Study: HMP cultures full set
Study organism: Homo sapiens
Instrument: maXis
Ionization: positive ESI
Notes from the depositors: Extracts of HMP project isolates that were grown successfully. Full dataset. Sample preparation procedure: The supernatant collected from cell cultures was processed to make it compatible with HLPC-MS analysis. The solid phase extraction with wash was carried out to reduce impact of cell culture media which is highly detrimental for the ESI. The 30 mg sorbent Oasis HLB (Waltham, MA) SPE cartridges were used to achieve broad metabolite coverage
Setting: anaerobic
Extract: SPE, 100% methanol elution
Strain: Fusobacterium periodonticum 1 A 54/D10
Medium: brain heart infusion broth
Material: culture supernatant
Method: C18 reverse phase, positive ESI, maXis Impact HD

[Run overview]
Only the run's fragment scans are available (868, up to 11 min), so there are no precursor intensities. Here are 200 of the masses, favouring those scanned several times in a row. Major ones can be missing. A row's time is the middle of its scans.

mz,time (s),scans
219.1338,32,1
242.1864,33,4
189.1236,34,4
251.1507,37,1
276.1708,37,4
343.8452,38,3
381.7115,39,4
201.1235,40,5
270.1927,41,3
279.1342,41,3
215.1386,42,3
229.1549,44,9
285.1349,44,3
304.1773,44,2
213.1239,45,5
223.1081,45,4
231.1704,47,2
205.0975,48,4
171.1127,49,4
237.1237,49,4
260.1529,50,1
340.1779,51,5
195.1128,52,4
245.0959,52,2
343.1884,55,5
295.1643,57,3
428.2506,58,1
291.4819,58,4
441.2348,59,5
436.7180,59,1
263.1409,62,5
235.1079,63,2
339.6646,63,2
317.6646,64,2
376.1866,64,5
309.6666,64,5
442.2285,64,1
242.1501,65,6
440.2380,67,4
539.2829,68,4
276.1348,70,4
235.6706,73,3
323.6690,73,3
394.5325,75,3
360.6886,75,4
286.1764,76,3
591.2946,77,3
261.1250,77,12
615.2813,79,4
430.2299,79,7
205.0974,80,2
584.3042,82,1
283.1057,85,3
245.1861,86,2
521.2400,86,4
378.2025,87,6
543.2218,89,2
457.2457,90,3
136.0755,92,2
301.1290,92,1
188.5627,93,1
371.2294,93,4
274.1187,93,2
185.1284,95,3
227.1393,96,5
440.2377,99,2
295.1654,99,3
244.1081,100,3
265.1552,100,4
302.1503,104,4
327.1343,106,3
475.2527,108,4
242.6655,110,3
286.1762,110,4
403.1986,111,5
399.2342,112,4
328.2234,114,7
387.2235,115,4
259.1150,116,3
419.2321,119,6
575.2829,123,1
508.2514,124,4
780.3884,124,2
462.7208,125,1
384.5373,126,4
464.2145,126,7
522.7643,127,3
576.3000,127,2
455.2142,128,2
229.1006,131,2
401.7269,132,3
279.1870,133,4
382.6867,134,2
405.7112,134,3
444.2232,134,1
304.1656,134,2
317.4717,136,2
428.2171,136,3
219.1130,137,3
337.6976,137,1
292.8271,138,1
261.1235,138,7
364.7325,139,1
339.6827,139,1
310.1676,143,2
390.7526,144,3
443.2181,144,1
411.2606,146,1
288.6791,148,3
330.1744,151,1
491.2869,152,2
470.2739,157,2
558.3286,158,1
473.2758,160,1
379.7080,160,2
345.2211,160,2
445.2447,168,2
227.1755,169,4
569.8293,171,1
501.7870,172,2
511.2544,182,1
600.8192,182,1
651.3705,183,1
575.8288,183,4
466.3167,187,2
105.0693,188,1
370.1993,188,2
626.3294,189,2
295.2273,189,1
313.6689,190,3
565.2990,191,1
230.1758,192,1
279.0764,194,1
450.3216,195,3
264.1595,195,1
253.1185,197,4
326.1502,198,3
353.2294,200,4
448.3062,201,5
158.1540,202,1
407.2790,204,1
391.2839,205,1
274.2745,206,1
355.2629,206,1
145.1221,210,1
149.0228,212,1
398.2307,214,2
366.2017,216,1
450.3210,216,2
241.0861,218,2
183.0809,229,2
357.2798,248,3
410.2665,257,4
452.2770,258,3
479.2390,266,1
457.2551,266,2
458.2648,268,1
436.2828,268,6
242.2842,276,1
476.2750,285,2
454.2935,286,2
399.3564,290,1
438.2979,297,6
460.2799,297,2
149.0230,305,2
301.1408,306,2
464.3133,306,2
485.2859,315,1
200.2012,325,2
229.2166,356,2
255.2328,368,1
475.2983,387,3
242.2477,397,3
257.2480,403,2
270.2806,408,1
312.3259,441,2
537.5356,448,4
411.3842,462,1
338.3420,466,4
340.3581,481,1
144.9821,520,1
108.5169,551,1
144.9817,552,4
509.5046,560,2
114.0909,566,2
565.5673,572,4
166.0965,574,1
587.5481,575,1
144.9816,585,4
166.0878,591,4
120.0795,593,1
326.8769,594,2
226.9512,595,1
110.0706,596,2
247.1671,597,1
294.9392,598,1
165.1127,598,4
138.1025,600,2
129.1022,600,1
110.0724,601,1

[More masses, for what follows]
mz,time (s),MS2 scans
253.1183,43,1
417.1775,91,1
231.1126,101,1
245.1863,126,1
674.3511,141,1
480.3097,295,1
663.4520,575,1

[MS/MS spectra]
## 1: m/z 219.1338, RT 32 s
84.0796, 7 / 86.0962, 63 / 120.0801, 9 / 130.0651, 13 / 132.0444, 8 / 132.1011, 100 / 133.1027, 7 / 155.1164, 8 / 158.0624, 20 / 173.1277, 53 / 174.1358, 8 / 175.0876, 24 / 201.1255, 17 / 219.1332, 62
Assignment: C9H18N2O4, [M+H]+: Serylleucine or an isomer (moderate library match). CC(C)CC(NC(=O)C(N)CO)C(=O)O. Compound class: Organic acids and derivatives > Carboxylic acids and derivatives.
Annotated peaks:
  219.1332 C9H19N2O4+ (precursor)
  173.1277 C8H17N2O2+
  155.1164 C8H15N2O+
  132.1011 C6H14NO2+
  86.0962 C5H12N+

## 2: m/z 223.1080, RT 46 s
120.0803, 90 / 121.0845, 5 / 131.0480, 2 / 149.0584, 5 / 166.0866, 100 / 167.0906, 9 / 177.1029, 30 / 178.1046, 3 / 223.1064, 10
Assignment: C11H14N2O3, seen as [M+H]+. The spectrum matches Glycyl-L-phenylalanine, c1ccccc1CC(NC(=O)CN)C(=O)O (MSI level 2). A positional isomer or stereoisomer could give the same spectrum. Compound class: Carboxylic acids and derivatives.
Annotated peaks:
  223.1064 C11H15N2O3+ (precursor)
  177.1029 C10H13N2O+
  166.0866 C9H12NO2+ from *NC(Cc1ccccc1)C(=O)O
  149.0584 C9H9O2+ from *C(Cc1ccccc1)C(=O)O
  131.0480 C9H7O+
  120.0803 C8H10N+ phenylalanine immonium

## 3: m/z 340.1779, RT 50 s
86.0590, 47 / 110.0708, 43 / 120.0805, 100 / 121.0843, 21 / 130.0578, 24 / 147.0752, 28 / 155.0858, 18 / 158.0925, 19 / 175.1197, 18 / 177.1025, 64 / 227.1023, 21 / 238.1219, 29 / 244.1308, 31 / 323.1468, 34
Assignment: Likely Alogliptin, Cn1c(=O)cc(N2CCCC(N)C2)n(Cc2ccccc2C#N)c1=O or a close isomer (C18H21N5O2, [M+H]+). A better scan would help confirm this. (p = 0.73).
Structure candidates for C18H21N5O2 [M+H]+, most likely first:
  0.44 Alogliptin, Cn1c(=O)cc(N2CCCC(N)C2)n(Cc2ccccc2C#N)c1=O
  0.56 something else
Annotated peaks:
  238.1219 C16H16NO+
  177.1025 C10H13N2O+
  175.1197 C6H15N4O2+
  158.0925 C6H12N3O2+
  155.0858 C12H11+
  120.0805 C8H10N+
  110.0708 C5H8N3+
  86.0590 C4H8NO+

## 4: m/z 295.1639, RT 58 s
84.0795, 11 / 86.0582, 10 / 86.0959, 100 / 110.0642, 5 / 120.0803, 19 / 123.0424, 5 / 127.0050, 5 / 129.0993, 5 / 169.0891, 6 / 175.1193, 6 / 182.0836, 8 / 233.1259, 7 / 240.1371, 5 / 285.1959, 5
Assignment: Tentatively H-Leu-Tyr-OH, CC(C)CC(N)C(=O)NC(Cc1ccc(O)cc1)C(=O)O or a related isomer (C15H22N2O4, [M+H]+). (p = 0.58). Class: Carboxylic acids and derivatives.
Structure candidates for C15H22N2O4 [M+H]+, most likely first:
  0.22 H-Leu-Tyr-OH, CC(C)CC(N)C(=O)NC(Cc1ccc(O)cc1)C(=O)O
  0.05 Ile-Tyr, CCC(C)C(N)C(=O)NC(Cc1ccc(O)cc1)C(=O)O
  0.73 something else
Annotated peaks:
  120.0803 C8H10N+
  86.0959 C5H12N+
  84.0795 C5H10N+

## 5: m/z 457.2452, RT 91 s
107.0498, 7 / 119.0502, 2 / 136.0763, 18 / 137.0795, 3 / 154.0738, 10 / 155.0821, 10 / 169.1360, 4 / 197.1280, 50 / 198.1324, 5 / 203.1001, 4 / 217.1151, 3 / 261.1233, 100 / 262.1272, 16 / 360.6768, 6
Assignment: Tentatively Mabetailiamide, CC(C)C1NC(=O)C2CCCN2C(=O)C(Cc2ccc(O)cc2)NC(=O)C2CCCN2C1=O or a related isomer (C24H32N4O5, [M+H]+). (p = 0.58). Class: Carboxylic acids and derivatives.
Annotated peaks:
  261.1233 C14H17N2O3+
  197.1280 C10H17N2O2+
  155.0821 C7H11N2O2+
  154.0738 C7H10N2O2+•
  136.0763 C8H10NO+
  107.0498 C7H7O+

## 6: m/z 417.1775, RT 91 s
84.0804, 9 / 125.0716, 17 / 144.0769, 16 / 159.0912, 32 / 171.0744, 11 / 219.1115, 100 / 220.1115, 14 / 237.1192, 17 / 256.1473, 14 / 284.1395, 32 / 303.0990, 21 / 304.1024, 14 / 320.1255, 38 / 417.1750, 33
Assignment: Tentatively O=C(O)CC(NC(=O)C(Cc1c[nH]c2ccccc12)NC(=O)C1CCCN1)C(=O)O or a related isomer (C20H24N4O6, [M+H]+). (p = 0.56).
Annotated peaks:
  417.1750 C20H25N4O6+ (precursor)
  304.1024 C15H16N2O5+•
  284.1395 C16H18N3O2+
  237.1192 C7H17N4O5+
  220.1115 C16H14N+
  219.1115 C12H15N2O2+
  159.0912 C10H11N2+
  144.0769 C5H10N3O2+
  125.0716 C6H9N2O+
  84.0804 C5H10N+

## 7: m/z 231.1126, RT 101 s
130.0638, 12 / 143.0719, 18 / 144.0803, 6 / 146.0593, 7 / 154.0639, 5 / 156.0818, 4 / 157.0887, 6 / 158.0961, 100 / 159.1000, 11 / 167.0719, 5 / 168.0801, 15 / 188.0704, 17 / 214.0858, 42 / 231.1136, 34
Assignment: Tetrahydroharman-3-carboxylic acid, C13H14N2O2, [M+H]+, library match (level 2). SMILES CC1NC(C(=O)O)Cc2c1[nH]c1ccccc21 No standard was run, so an isomer is possible. (Harmala alkaloids).
Annotated peaks:
  231.1136 C13H15N2O2+ (precursor)
  214.0858 C13H12NO2+
  188.0704 C11H10NO2+
  168.0801 C12H10N+
  158.0961 C11H12N+
  154.0639 C11H8N+
  146.0593 C9H8NO+
  144.0803 C10H10N+
  143.0719 C10H9N+•
  130.0638 C9H8N+ indolylmethyl (quinolinium)

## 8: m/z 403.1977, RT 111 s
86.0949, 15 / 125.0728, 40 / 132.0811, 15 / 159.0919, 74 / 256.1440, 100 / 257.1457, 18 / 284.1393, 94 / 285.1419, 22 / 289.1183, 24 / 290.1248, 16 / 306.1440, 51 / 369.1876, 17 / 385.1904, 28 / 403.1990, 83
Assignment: Tentatively CC(O)C(NC(=O)C(Cc1c[nH]c2ccccc12)NC(=O)C1CCCN1)C(=O)O or a related isomer (C20H26N4O5, [M+H]+). (p = 0.63). Class: Carboxylic acids and derivatives.
Annotated peaks:
  403.1990 C20H27N4O5+ (precursor)
  306.1440 C15H20N3O4+
  290.1248 C15H18N2O4+•
  289.1183 C15H17N2O4+
  284.1393 C16H18N3O2+
  256.1440 C15H18N3O+
  159.0919 C10H11N2+
  132.0811 C9H10N+
  86.0949 C5H12N+

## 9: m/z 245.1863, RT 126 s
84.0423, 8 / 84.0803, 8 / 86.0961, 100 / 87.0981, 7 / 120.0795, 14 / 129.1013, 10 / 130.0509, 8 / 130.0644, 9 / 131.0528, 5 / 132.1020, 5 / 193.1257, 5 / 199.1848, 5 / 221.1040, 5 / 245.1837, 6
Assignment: Likely H-Ile-Leu-OH, CCC(C)C(N)C(=O)NC(CC(C)C)C(=O)O or a close isomer (C12H24N2O3, [M+H]+). (p = 0.73). Class: Carboxylic acids and derivatives.
Annotated peaks:
  245.1837 C12H25N2O3+ (precursor)
  132.1020 C6H14NO2+
  130.0644 C9H8N+
  129.1013 C6H13N2O+
  120.0795 C8H10N+
  86.0961 C5H12N+
  84.0803 C5H10N+

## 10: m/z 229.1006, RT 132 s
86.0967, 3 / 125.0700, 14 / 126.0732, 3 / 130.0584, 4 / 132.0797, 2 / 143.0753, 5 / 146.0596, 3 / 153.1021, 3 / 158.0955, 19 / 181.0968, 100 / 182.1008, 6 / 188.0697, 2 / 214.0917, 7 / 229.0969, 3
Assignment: Tentatively cyclo(methionylpropyl), CSCCC1NC(=O)C2CCCN2C1=O or a related isomer (C10H16N2O2S, [M+H]+). (p = 0.61). Class: Carboxylic acids and derivatives.
Annotated peaks:
  181.0968 C9H13N2O2+
  125.0700 C6H9N2O+

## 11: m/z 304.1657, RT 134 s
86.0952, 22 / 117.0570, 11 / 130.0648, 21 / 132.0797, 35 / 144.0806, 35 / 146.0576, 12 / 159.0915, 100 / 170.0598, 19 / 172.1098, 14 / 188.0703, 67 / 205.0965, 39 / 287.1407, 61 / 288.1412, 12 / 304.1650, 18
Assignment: Tentatively tryptophylvaline, CC(C)C(NC(=O)C(N)Cc1c[nH]c2ccccc12)C(=O)O or a related isomer (C16H21N3O3, [M+H]+). (p = 0.56). Class: Carboxylic acids and derivatives.
Annotated peaks:
  304.1650 C16H22N3O3+ (precursor)
  205.0965 C11H13N2O2+
  188.0703 C11H10NO2+
  170.0598 C11H8NO+
  159.0915 C10H11N2+
  144.0806 C10H10N+
  132.0797 C9H10N+
  130.0648 C9H8N+
  117.0570 C8H7N+•
  86.0952 C5H12N+

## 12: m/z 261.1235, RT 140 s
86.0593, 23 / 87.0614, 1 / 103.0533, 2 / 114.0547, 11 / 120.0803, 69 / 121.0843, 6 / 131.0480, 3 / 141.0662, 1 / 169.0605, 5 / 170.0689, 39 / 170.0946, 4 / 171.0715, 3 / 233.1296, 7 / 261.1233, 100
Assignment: Tentative: cyclo(Phe-4-Hyp) (C14H16N2O3, [M+H]+), O=C1NC(Cc2ccccc2)C(=O)N2CC(O)CC12, or a close isomer. Compound class: Organic acids and derivatives / Carboxylic acids and derivatives.
Annotated peaks:
  261.1233 C14H17N2O3+ (precursor)
  233.1296 C13H17N2O2+
  170.0689 C7H10N2O3+•
  131.0480 C9H7O+
  120.0803 C8H10N+
  114.0547 C5H8NO2+
  103.0533 C8H7+

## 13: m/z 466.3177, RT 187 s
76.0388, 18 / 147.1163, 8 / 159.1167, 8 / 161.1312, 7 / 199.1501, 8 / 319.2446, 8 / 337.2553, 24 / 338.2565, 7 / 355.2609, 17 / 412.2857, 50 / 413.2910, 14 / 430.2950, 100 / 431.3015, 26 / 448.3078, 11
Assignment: [M+H]+ of C26H43NO6. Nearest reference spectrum glycohyocholic acid, CC(CCC(=O)NCC(=O)O)C1CCC2C3C(O)C(O)C4CC(O)CCC4(C)C3CCC12C; the fit is partial, so an isomer is as likely. (Steroids and steroid derivatives).
Annotated peaks:
  448.3078 C26H42NO5+
  431.3015 C26H41NO4+•
  430.2950 C26H40NO4+
  412.2857 C26H38NO3+
  355.2609 C24H35O2+
  337.2553 C17H37O6+
  319.2446 C17H35O5+
  76.0388 C2H6NO2+

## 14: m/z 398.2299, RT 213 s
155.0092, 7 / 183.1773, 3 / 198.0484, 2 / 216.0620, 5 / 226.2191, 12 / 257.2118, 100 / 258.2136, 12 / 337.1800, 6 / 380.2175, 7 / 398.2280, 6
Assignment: Level 3: LPE 12:0 | C17H36NO7P | [M+H]+. Branching and the place of the chain on the backbone are not determined.
Annotated peaks:
  398.2280 C17H37NO7P+ (precursor)
  380.2175 C17H35NO6P+
  257.2118 C15H29O3+
  216.0620 C5H15NO6P+
  155.0092 C3H8O5P+

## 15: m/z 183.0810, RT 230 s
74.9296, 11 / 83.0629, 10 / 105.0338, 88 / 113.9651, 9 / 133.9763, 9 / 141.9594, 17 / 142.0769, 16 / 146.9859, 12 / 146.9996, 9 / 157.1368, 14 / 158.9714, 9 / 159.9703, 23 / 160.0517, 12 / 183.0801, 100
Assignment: Tentatively Benzophenone, O=C(c1ccccc1)c1ccccc1 or a related isomer (C13H10O, [M+H]+).

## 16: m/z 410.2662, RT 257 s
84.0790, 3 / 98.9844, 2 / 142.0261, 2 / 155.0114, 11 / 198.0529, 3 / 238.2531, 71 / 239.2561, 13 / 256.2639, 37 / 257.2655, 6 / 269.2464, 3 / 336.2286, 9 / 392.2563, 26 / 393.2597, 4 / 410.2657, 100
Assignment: Lipid LPE O-14:1 (C19H40NO6P, [M+H]+); chains and positions are not fixed. (p = 0.93).
Annotated peaks:
  410.2657 C19H41NO6P+ (precursor)
  392.2563 C19H39NO5P+
  336.2286 C16H35NO4P+
  269.2464 C17H33O2+
  256.2639 C16H34NO+
  238.2531 C16H32N+
  198.0529 C5H13NO5P+

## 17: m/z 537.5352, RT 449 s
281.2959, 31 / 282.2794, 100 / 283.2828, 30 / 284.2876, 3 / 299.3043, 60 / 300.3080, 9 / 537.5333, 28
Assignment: Tentatively N-[2-(hexadecanoylamino)ethyl]hexadecanamide, CCCCCCCCCCCCCCCC(=O)NCCNC(=O)CCCCCCCCCCCCCCC or a related isomer (C34H68N2O2, [M+H]+). (p = 0.67). Class: Fatty Acyls.
Annotated peaks:
  537.5333 C34H69N2O2+ (precursor)
  299.3043 C18H39N2O+
  282.2794 C18H36NO+
  281.2959 C18H37N2+

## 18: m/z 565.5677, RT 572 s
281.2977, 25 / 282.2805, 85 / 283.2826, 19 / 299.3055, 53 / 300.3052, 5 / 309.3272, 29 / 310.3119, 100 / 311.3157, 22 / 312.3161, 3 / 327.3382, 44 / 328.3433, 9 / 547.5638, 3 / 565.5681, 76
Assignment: Likely N-[2-(hexadecanoylamino)ethyl]octadecanamide, CCCCCCCCCCCCCCCCCC(=O)NCCNC(=O)CCCCCCCCCCCCCCC or a close isomer (C36H72N2O2, [M+H]+). (p = 0.73). Class: Fatty Acyls.
Annotated peaks:
  565.5681 C36H73N2O2+ (precursor)
  327.3382 C20H43N2O+
  310.3119 C20H40NO+
  309.3272 C20H41N2+
  299.3055 C18H39N2O+
  282.2805 C18H36NO+

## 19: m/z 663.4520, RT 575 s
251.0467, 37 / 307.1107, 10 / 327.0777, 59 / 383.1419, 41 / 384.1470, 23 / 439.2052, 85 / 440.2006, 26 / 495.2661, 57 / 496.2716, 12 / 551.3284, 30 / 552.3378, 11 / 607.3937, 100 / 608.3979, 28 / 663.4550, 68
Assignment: Tentative: Tris(2,4-di-tert-butylphenyl)phosphate (C42H63O4P, [M+H]+), CC(C)(C)c1cc(C(C)(C)C)ccc1OP(=O)(Oc1ccc(C(C)(C)C)cc1C(C)(C)C)Oc1ccc(C(C)(C)C)cc1C(C)(C)C, or a close isomer. Class: Organic acids and derivatives / Organic phosphoric acids and derivatives.
Annotated peaks:
  663.4550 C42H64O4P+ (precursor)
  607.3937 C38H56O4P+
  552.3378 C34H49O4P+•
  551.3284 C34H48O4P+
  495.2661 C30H40O4P+
  439.2052 C26H32O4P+
  384.1470 C22H25O4P+•
  383.1419 C22H24O4P+

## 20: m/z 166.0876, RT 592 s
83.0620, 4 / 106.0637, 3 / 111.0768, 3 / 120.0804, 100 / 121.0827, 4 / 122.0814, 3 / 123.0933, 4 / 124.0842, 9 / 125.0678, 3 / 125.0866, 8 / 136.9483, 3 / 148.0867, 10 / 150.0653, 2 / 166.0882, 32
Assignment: Likely Phenylalanine, NC(Cc1ccccc1)C(=O)O (C9H11NO2, [M+H]+). (p = 0.87). Class: Carboxylic acids and derivatives.
Structure candidates for C9H11NO2 [M+H]+, most likely first:
  0.87 Phenylalanine, NC(Cc1ccccc1)C(=O)O
  0.13 something else
Annotated peaks:
  120.0804 C8H10N+ phenylalanine immonium

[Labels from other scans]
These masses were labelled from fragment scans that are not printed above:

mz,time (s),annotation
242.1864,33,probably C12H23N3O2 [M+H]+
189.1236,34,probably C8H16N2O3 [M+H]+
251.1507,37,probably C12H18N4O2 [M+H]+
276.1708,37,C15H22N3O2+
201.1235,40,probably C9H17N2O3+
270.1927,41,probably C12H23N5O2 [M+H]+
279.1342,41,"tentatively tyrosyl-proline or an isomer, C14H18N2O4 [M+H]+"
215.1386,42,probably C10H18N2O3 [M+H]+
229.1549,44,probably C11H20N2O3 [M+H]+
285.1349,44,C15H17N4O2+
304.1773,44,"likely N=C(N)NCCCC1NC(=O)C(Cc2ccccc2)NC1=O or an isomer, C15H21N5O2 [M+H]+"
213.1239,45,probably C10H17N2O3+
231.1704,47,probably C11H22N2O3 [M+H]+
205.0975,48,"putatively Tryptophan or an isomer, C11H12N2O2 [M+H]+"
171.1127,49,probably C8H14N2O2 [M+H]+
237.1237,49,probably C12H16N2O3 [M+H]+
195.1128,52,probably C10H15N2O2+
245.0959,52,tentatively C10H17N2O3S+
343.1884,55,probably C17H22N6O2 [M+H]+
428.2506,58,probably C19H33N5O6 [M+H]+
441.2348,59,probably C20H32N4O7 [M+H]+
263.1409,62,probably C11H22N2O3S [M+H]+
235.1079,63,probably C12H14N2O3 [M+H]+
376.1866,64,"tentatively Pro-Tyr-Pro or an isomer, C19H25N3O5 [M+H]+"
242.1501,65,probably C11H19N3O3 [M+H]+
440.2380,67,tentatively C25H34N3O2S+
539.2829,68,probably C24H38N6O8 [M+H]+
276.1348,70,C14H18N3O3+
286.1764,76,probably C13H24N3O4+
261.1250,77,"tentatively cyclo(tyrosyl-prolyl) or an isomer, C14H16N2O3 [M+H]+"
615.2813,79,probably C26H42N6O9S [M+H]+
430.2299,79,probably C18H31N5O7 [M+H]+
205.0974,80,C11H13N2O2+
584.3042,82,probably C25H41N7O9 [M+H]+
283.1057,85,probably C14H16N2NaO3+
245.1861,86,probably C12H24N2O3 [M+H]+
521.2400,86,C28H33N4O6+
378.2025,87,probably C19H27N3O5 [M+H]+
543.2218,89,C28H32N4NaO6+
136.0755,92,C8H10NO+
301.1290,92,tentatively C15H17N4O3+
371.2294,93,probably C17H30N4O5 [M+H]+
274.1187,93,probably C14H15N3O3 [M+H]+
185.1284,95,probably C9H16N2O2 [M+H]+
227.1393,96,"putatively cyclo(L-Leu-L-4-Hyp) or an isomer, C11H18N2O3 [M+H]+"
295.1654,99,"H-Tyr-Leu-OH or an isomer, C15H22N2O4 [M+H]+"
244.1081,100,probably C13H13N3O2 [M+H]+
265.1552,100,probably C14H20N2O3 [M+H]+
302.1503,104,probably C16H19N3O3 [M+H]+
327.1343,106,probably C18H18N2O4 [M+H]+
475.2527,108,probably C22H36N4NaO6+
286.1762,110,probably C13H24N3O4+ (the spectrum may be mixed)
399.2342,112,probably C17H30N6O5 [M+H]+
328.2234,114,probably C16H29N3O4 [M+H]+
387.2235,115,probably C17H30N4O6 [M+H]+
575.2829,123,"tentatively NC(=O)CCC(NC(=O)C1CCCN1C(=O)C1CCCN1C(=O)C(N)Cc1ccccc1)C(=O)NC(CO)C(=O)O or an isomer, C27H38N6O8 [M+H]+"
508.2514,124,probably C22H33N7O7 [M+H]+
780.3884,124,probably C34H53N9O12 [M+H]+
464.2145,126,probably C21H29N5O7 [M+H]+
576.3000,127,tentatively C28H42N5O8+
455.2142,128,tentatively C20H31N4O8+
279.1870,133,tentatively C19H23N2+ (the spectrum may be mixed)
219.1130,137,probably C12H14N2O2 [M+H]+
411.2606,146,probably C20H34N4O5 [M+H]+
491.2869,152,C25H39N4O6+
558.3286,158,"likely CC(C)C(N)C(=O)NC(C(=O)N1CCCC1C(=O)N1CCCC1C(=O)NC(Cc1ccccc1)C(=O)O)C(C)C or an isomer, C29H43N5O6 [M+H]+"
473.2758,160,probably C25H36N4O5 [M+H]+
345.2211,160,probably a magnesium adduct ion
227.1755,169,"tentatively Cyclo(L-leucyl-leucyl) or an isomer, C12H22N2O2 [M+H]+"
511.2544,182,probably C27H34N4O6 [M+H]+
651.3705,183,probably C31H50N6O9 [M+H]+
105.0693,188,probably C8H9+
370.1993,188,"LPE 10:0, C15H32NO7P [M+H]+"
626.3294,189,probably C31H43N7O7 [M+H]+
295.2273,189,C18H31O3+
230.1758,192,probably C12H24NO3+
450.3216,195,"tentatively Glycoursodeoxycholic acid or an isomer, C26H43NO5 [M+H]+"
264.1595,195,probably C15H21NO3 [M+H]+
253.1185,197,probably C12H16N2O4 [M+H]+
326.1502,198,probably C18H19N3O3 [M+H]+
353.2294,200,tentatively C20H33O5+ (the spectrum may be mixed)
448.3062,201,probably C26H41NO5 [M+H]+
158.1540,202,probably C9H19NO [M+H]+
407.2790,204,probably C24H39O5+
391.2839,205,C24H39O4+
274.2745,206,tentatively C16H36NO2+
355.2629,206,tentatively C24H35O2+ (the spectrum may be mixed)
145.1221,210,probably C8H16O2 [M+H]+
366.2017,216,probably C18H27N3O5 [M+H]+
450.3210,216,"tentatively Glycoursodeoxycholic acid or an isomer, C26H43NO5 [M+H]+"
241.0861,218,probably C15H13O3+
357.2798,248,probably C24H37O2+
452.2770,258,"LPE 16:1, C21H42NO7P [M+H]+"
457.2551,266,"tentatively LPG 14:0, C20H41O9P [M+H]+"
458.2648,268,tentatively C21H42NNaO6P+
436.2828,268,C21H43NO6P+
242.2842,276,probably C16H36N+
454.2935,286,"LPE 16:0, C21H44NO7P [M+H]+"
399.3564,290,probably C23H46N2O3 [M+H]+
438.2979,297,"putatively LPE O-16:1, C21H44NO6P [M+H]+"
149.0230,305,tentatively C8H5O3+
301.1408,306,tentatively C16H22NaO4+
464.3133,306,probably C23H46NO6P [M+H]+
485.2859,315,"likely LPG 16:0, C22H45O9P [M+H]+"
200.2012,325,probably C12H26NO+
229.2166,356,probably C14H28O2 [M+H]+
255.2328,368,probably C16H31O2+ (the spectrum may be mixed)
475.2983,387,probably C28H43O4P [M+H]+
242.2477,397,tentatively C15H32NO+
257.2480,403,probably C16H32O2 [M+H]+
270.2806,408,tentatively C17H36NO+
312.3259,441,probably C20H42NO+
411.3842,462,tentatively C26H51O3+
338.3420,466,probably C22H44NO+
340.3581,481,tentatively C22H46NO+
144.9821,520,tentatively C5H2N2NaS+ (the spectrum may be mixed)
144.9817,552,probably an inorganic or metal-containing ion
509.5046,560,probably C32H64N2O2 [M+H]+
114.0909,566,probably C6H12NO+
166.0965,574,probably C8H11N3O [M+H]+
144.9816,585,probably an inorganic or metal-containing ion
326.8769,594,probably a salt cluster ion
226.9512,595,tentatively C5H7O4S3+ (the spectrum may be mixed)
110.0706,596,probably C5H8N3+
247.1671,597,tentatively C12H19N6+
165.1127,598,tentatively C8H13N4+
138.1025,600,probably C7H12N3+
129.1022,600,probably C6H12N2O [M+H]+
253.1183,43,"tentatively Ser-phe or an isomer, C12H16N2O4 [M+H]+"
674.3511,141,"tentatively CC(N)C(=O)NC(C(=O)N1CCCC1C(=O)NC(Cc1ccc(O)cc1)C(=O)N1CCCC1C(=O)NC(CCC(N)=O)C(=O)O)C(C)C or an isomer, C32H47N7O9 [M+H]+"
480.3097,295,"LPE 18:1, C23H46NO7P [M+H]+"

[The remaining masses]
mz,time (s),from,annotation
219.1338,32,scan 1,"tentatively Serylleucine or an isomer, C9H18N2O4 [M+H]+"
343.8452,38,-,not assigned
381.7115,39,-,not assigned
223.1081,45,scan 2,"putatively Glycyl-L-phenylalanine, C11H14N2O3 [M+H]+"
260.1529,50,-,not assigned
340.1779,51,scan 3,"likely Alogliptin or an isomer, C18H21N5O2 [M+H]+"
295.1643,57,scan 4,"tentatively H-Leu-Tyr-OH or an isomer, C15H22N2O4 [M+H]+"
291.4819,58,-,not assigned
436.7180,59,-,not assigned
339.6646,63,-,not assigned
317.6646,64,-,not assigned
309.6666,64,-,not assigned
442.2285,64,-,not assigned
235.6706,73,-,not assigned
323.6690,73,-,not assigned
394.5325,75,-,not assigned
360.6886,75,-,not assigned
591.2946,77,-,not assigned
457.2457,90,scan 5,"tentatively Mabetailiamide or an isomer, C24H32N4O5 [M+H]+"
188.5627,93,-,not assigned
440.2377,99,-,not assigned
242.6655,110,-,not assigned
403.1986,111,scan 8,"tentatively CC(O)C(NC(=O)C(Cc1c[nH]c2ccccc12)NC(=O)C1CCCN1)C(=O)O or an isomer, C20H26N4O5 [M+H]+"
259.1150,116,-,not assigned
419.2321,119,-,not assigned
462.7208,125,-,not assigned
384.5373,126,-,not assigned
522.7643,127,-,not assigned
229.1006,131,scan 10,"tentatively cyclo(methionylpropyl) or an isomer, C10H16N2O2S [M+H]+"
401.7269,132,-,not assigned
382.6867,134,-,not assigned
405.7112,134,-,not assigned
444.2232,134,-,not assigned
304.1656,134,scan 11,"tentatively tryptophylvaline or an isomer, C16H21N3O3 [M+H]+"
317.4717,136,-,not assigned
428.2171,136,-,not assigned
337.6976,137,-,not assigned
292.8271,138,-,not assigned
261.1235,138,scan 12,"tentatively cyclo(Phe-4-Hyp) or an isomer, C14H16N2O3 [M+H]+"
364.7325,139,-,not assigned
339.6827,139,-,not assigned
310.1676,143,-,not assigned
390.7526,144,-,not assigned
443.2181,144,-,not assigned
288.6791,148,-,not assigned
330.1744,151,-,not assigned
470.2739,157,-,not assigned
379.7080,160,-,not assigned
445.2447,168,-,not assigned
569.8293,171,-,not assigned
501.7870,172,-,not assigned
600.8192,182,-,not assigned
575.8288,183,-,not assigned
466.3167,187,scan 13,"tentatively glycohyocholic acid or an isomer, C26H43NO6 [M+H]+"
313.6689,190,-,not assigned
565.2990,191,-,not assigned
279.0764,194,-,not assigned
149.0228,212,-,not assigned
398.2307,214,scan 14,"LPE 12:0, C17H36NO7P [M+H]+"
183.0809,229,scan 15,"tentatively Benzophenone or an isomer, C13H10O [M+H]+, usually a lab contaminant"
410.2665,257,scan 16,"LPE O-14:1, C19H40NO6P [M+H]+"
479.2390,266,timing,probably [M+Na]+ of the molecule that gives 457.2551 (tentatively LPG 14:0)
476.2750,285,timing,probably [M+Na]+ of the molecule that gives 454.2935 (LPE 16:0)
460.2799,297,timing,probably [M+Na]+ of the molecule that gives 438.2979 (putatively LPE O-16:1)
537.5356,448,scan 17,"tentatively N-[2-(hexadecanoylamino)ethyl]hexadecanamide or an isomer, C34H68N2O2 [M+H]+, usually a lab contaminant"
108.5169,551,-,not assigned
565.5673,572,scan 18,"likely N-[2-(hexadecanoylamino)ethyl]octadecanamide or an isomer, C36H72N2O2 [M+H]+, usually a lab contaminant"
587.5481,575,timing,"probably [M+Na]+ of the molecule that gives 565.5673 (likely N-[2-(hexadecanoylamino)ethyl]octadecanamide or an isomer), usually a lab contaminant"
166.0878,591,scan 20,"likely Phenylalanine, C9H11NO2 [M+H]+"
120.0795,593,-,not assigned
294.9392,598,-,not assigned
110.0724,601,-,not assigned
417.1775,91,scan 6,"tentatively O=C(O)CC(NC(=O)C(Cc1c[nH]c2ccccc12)NC(=O)C1CCCN1)C(=O)O or an isomer, C20H24N4O6 [M+H]+"
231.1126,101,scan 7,"putatively Tetrahydroharman-3-carboxylic acid, C13H14N2O2 [M+H]+"
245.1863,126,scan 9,"likely H-Ile-Leu-OH or an isomer, C12H24N2O3 [M+H]+"
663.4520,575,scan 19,"tentatively Tris(2,4-di-tert-butylphenyl)phosphate or an isomer, C42H63O4P [M+H]+, usually a lab contaminant"

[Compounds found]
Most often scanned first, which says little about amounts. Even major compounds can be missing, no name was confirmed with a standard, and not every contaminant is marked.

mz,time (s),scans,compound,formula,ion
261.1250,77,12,tentatively cyclo(tyrosyl-prolyl) or an isomer,C14H16N2O3,[M+H]+
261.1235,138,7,tentatively cyclo(Phe-4-Hyp) or an isomer,C14H16N2O3,[M+H]+
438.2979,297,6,putatively LPE O-16:1,C21H44NO6P,[M+H]+
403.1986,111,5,tentatively CC(O)C(NC(=O)C(Cc1c[nH]c2ccccc12)NC(=O)C1CCCN1)C(=O)O or an isomer,C20H26N4O5,[M+H]+
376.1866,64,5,tentatively Pro-Tyr-Pro or an isomer,C19H25N3O5,[M+H]+
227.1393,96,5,putatively cyclo(L-Leu-L-4-Hyp) or an isomer,C11H18N2O3,[M+H]+
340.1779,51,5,likely Alogliptin or an isomer,C18H21N5O2,[M+H]+
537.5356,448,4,"tentatively N-[2-(hexadecanoylamino)ethyl]hexadecanamide or an isomer, usually a lab contaminant",C34H68N2O2,[M+H]+
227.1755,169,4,tentatively Cyclo(L-leucyl-leucyl) or an isomer,C12H22N2O2,[M+H]+
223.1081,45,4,putatively Glycyl-L-phenylalanine,C11H14N2O3,[M+H]+
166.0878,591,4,likely Phenylalanine,C9H11NO2,[M+H]+
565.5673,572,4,"likely N-[2-(hexadecanoylamino)ethyl]octadecanamide or an isomer, usually a lab contaminant",C36H72N2O2,[M+H]+
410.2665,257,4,LPE O-14:1,C19H40NO6P,[M+H]+
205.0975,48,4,putatively Tryptophan or an isomer,C11H12N2O2,[M+H]+
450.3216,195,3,tentatively Glycoursodeoxycholic acid or an isomer,C26H43NO5,[M+H]+
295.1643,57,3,tentatively H-Leu-Tyr-OH or an isomer,C15H22N2O4,[M+H]+
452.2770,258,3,LPE 16:1,C21H42NO7P,[M+H]+
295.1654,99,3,H-Tyr-Leu-OH or an isomer,C15H22N2O4,[M+H]+
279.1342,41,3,tentatively tyrosyl-proline or an isomer,C14H18N2O4,[M+H]+
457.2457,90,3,tentatively Mabetailiamide or an isomer,C24H32N4O5,[M+H]+
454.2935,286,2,LPE 16:0,C21H44NO7P,[M+H]+
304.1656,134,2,tentatively tryptophylvaline or an isomer,C16H21N3O3,[M+H]+
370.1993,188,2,LPE 10:0,C15H32NO7P,[M+H]+
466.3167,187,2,tentatively glycohyocholic acid or an isomer,C26H43NO6,[M+H]+
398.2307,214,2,LPE 12:0,C17H36NO7P,[M+H]+
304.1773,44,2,likely N=C(N)NCCCC1NC(=O)C(Cc2ccccc2)NC1=O or an isomer,C15H21N5O2,[M+H]+
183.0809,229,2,"tentatively Benzophenone or an isomer, usually a lab contaminant",C13H10O,[M+H]+
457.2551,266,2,tentatively LPG 14:0,C20H41O9P,[M+H]+
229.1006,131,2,tentatively cyclo(methionylpropyl) or an isomer,C10H16N2O2S,[M+H]+
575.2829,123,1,tentatively NC(=O)CCC(NC(=O)C1CCCN1C(=O)C1CCCN1C(=O)C(N)Cc1ccccc1)C(=O)NC(CO)C(=O)O or an isomer,C27H38N6O8,[M+H]+
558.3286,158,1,likely CC(C)C(N)C(=O)NC(C(=O)N1CCCC1C(=O)N1CCCC1C(=O)NC(Cc1ccccc1)C(=O)O)C(C)C or an isomer,C29H43N5O6,[M+H]+
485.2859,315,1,likely LPG 16:0,C22H45O9P,[M+H]+
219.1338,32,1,tentatively Serylleucine or an isomer,C9H18N2O4,[M+H]+
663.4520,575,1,"tentatively Tris(2,4-di-tert-butylphenyl)phosphate or an isomer, usually a lab contaminant",C42H63O4P,[M+H]+
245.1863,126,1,likely H-Ile-Leu-OH or an isomer,C12H24N2O3,[M+H]+
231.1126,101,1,putatively Tetrahydroharman-3-carboxylic acid,C13H14N2O2,[M+H]+
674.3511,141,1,tentatively CC(N)C(=O)NC(C(=O)N1CCCC1C(=O)NC(Cc1ccc(O)cc1)C(=O)N1CCCC1C(=O)NC(CCC(N)=O)C(=O)O)C(C)C or an isomer,C32H47N7O9,[M+H]+
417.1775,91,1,tentatively O=C(O)CC(NC(=O)C(Cc1c[nH]c2ccccc12)NC(=O)C1CCCN1)C(=O)O or an isomer,C20H24N4O6,[M+H]+
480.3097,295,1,LPE 18:1,C23H46NO7P,[M+H]+
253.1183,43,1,tentatively Ser-phe or an isomer,C12H16N2O4,[M+H]+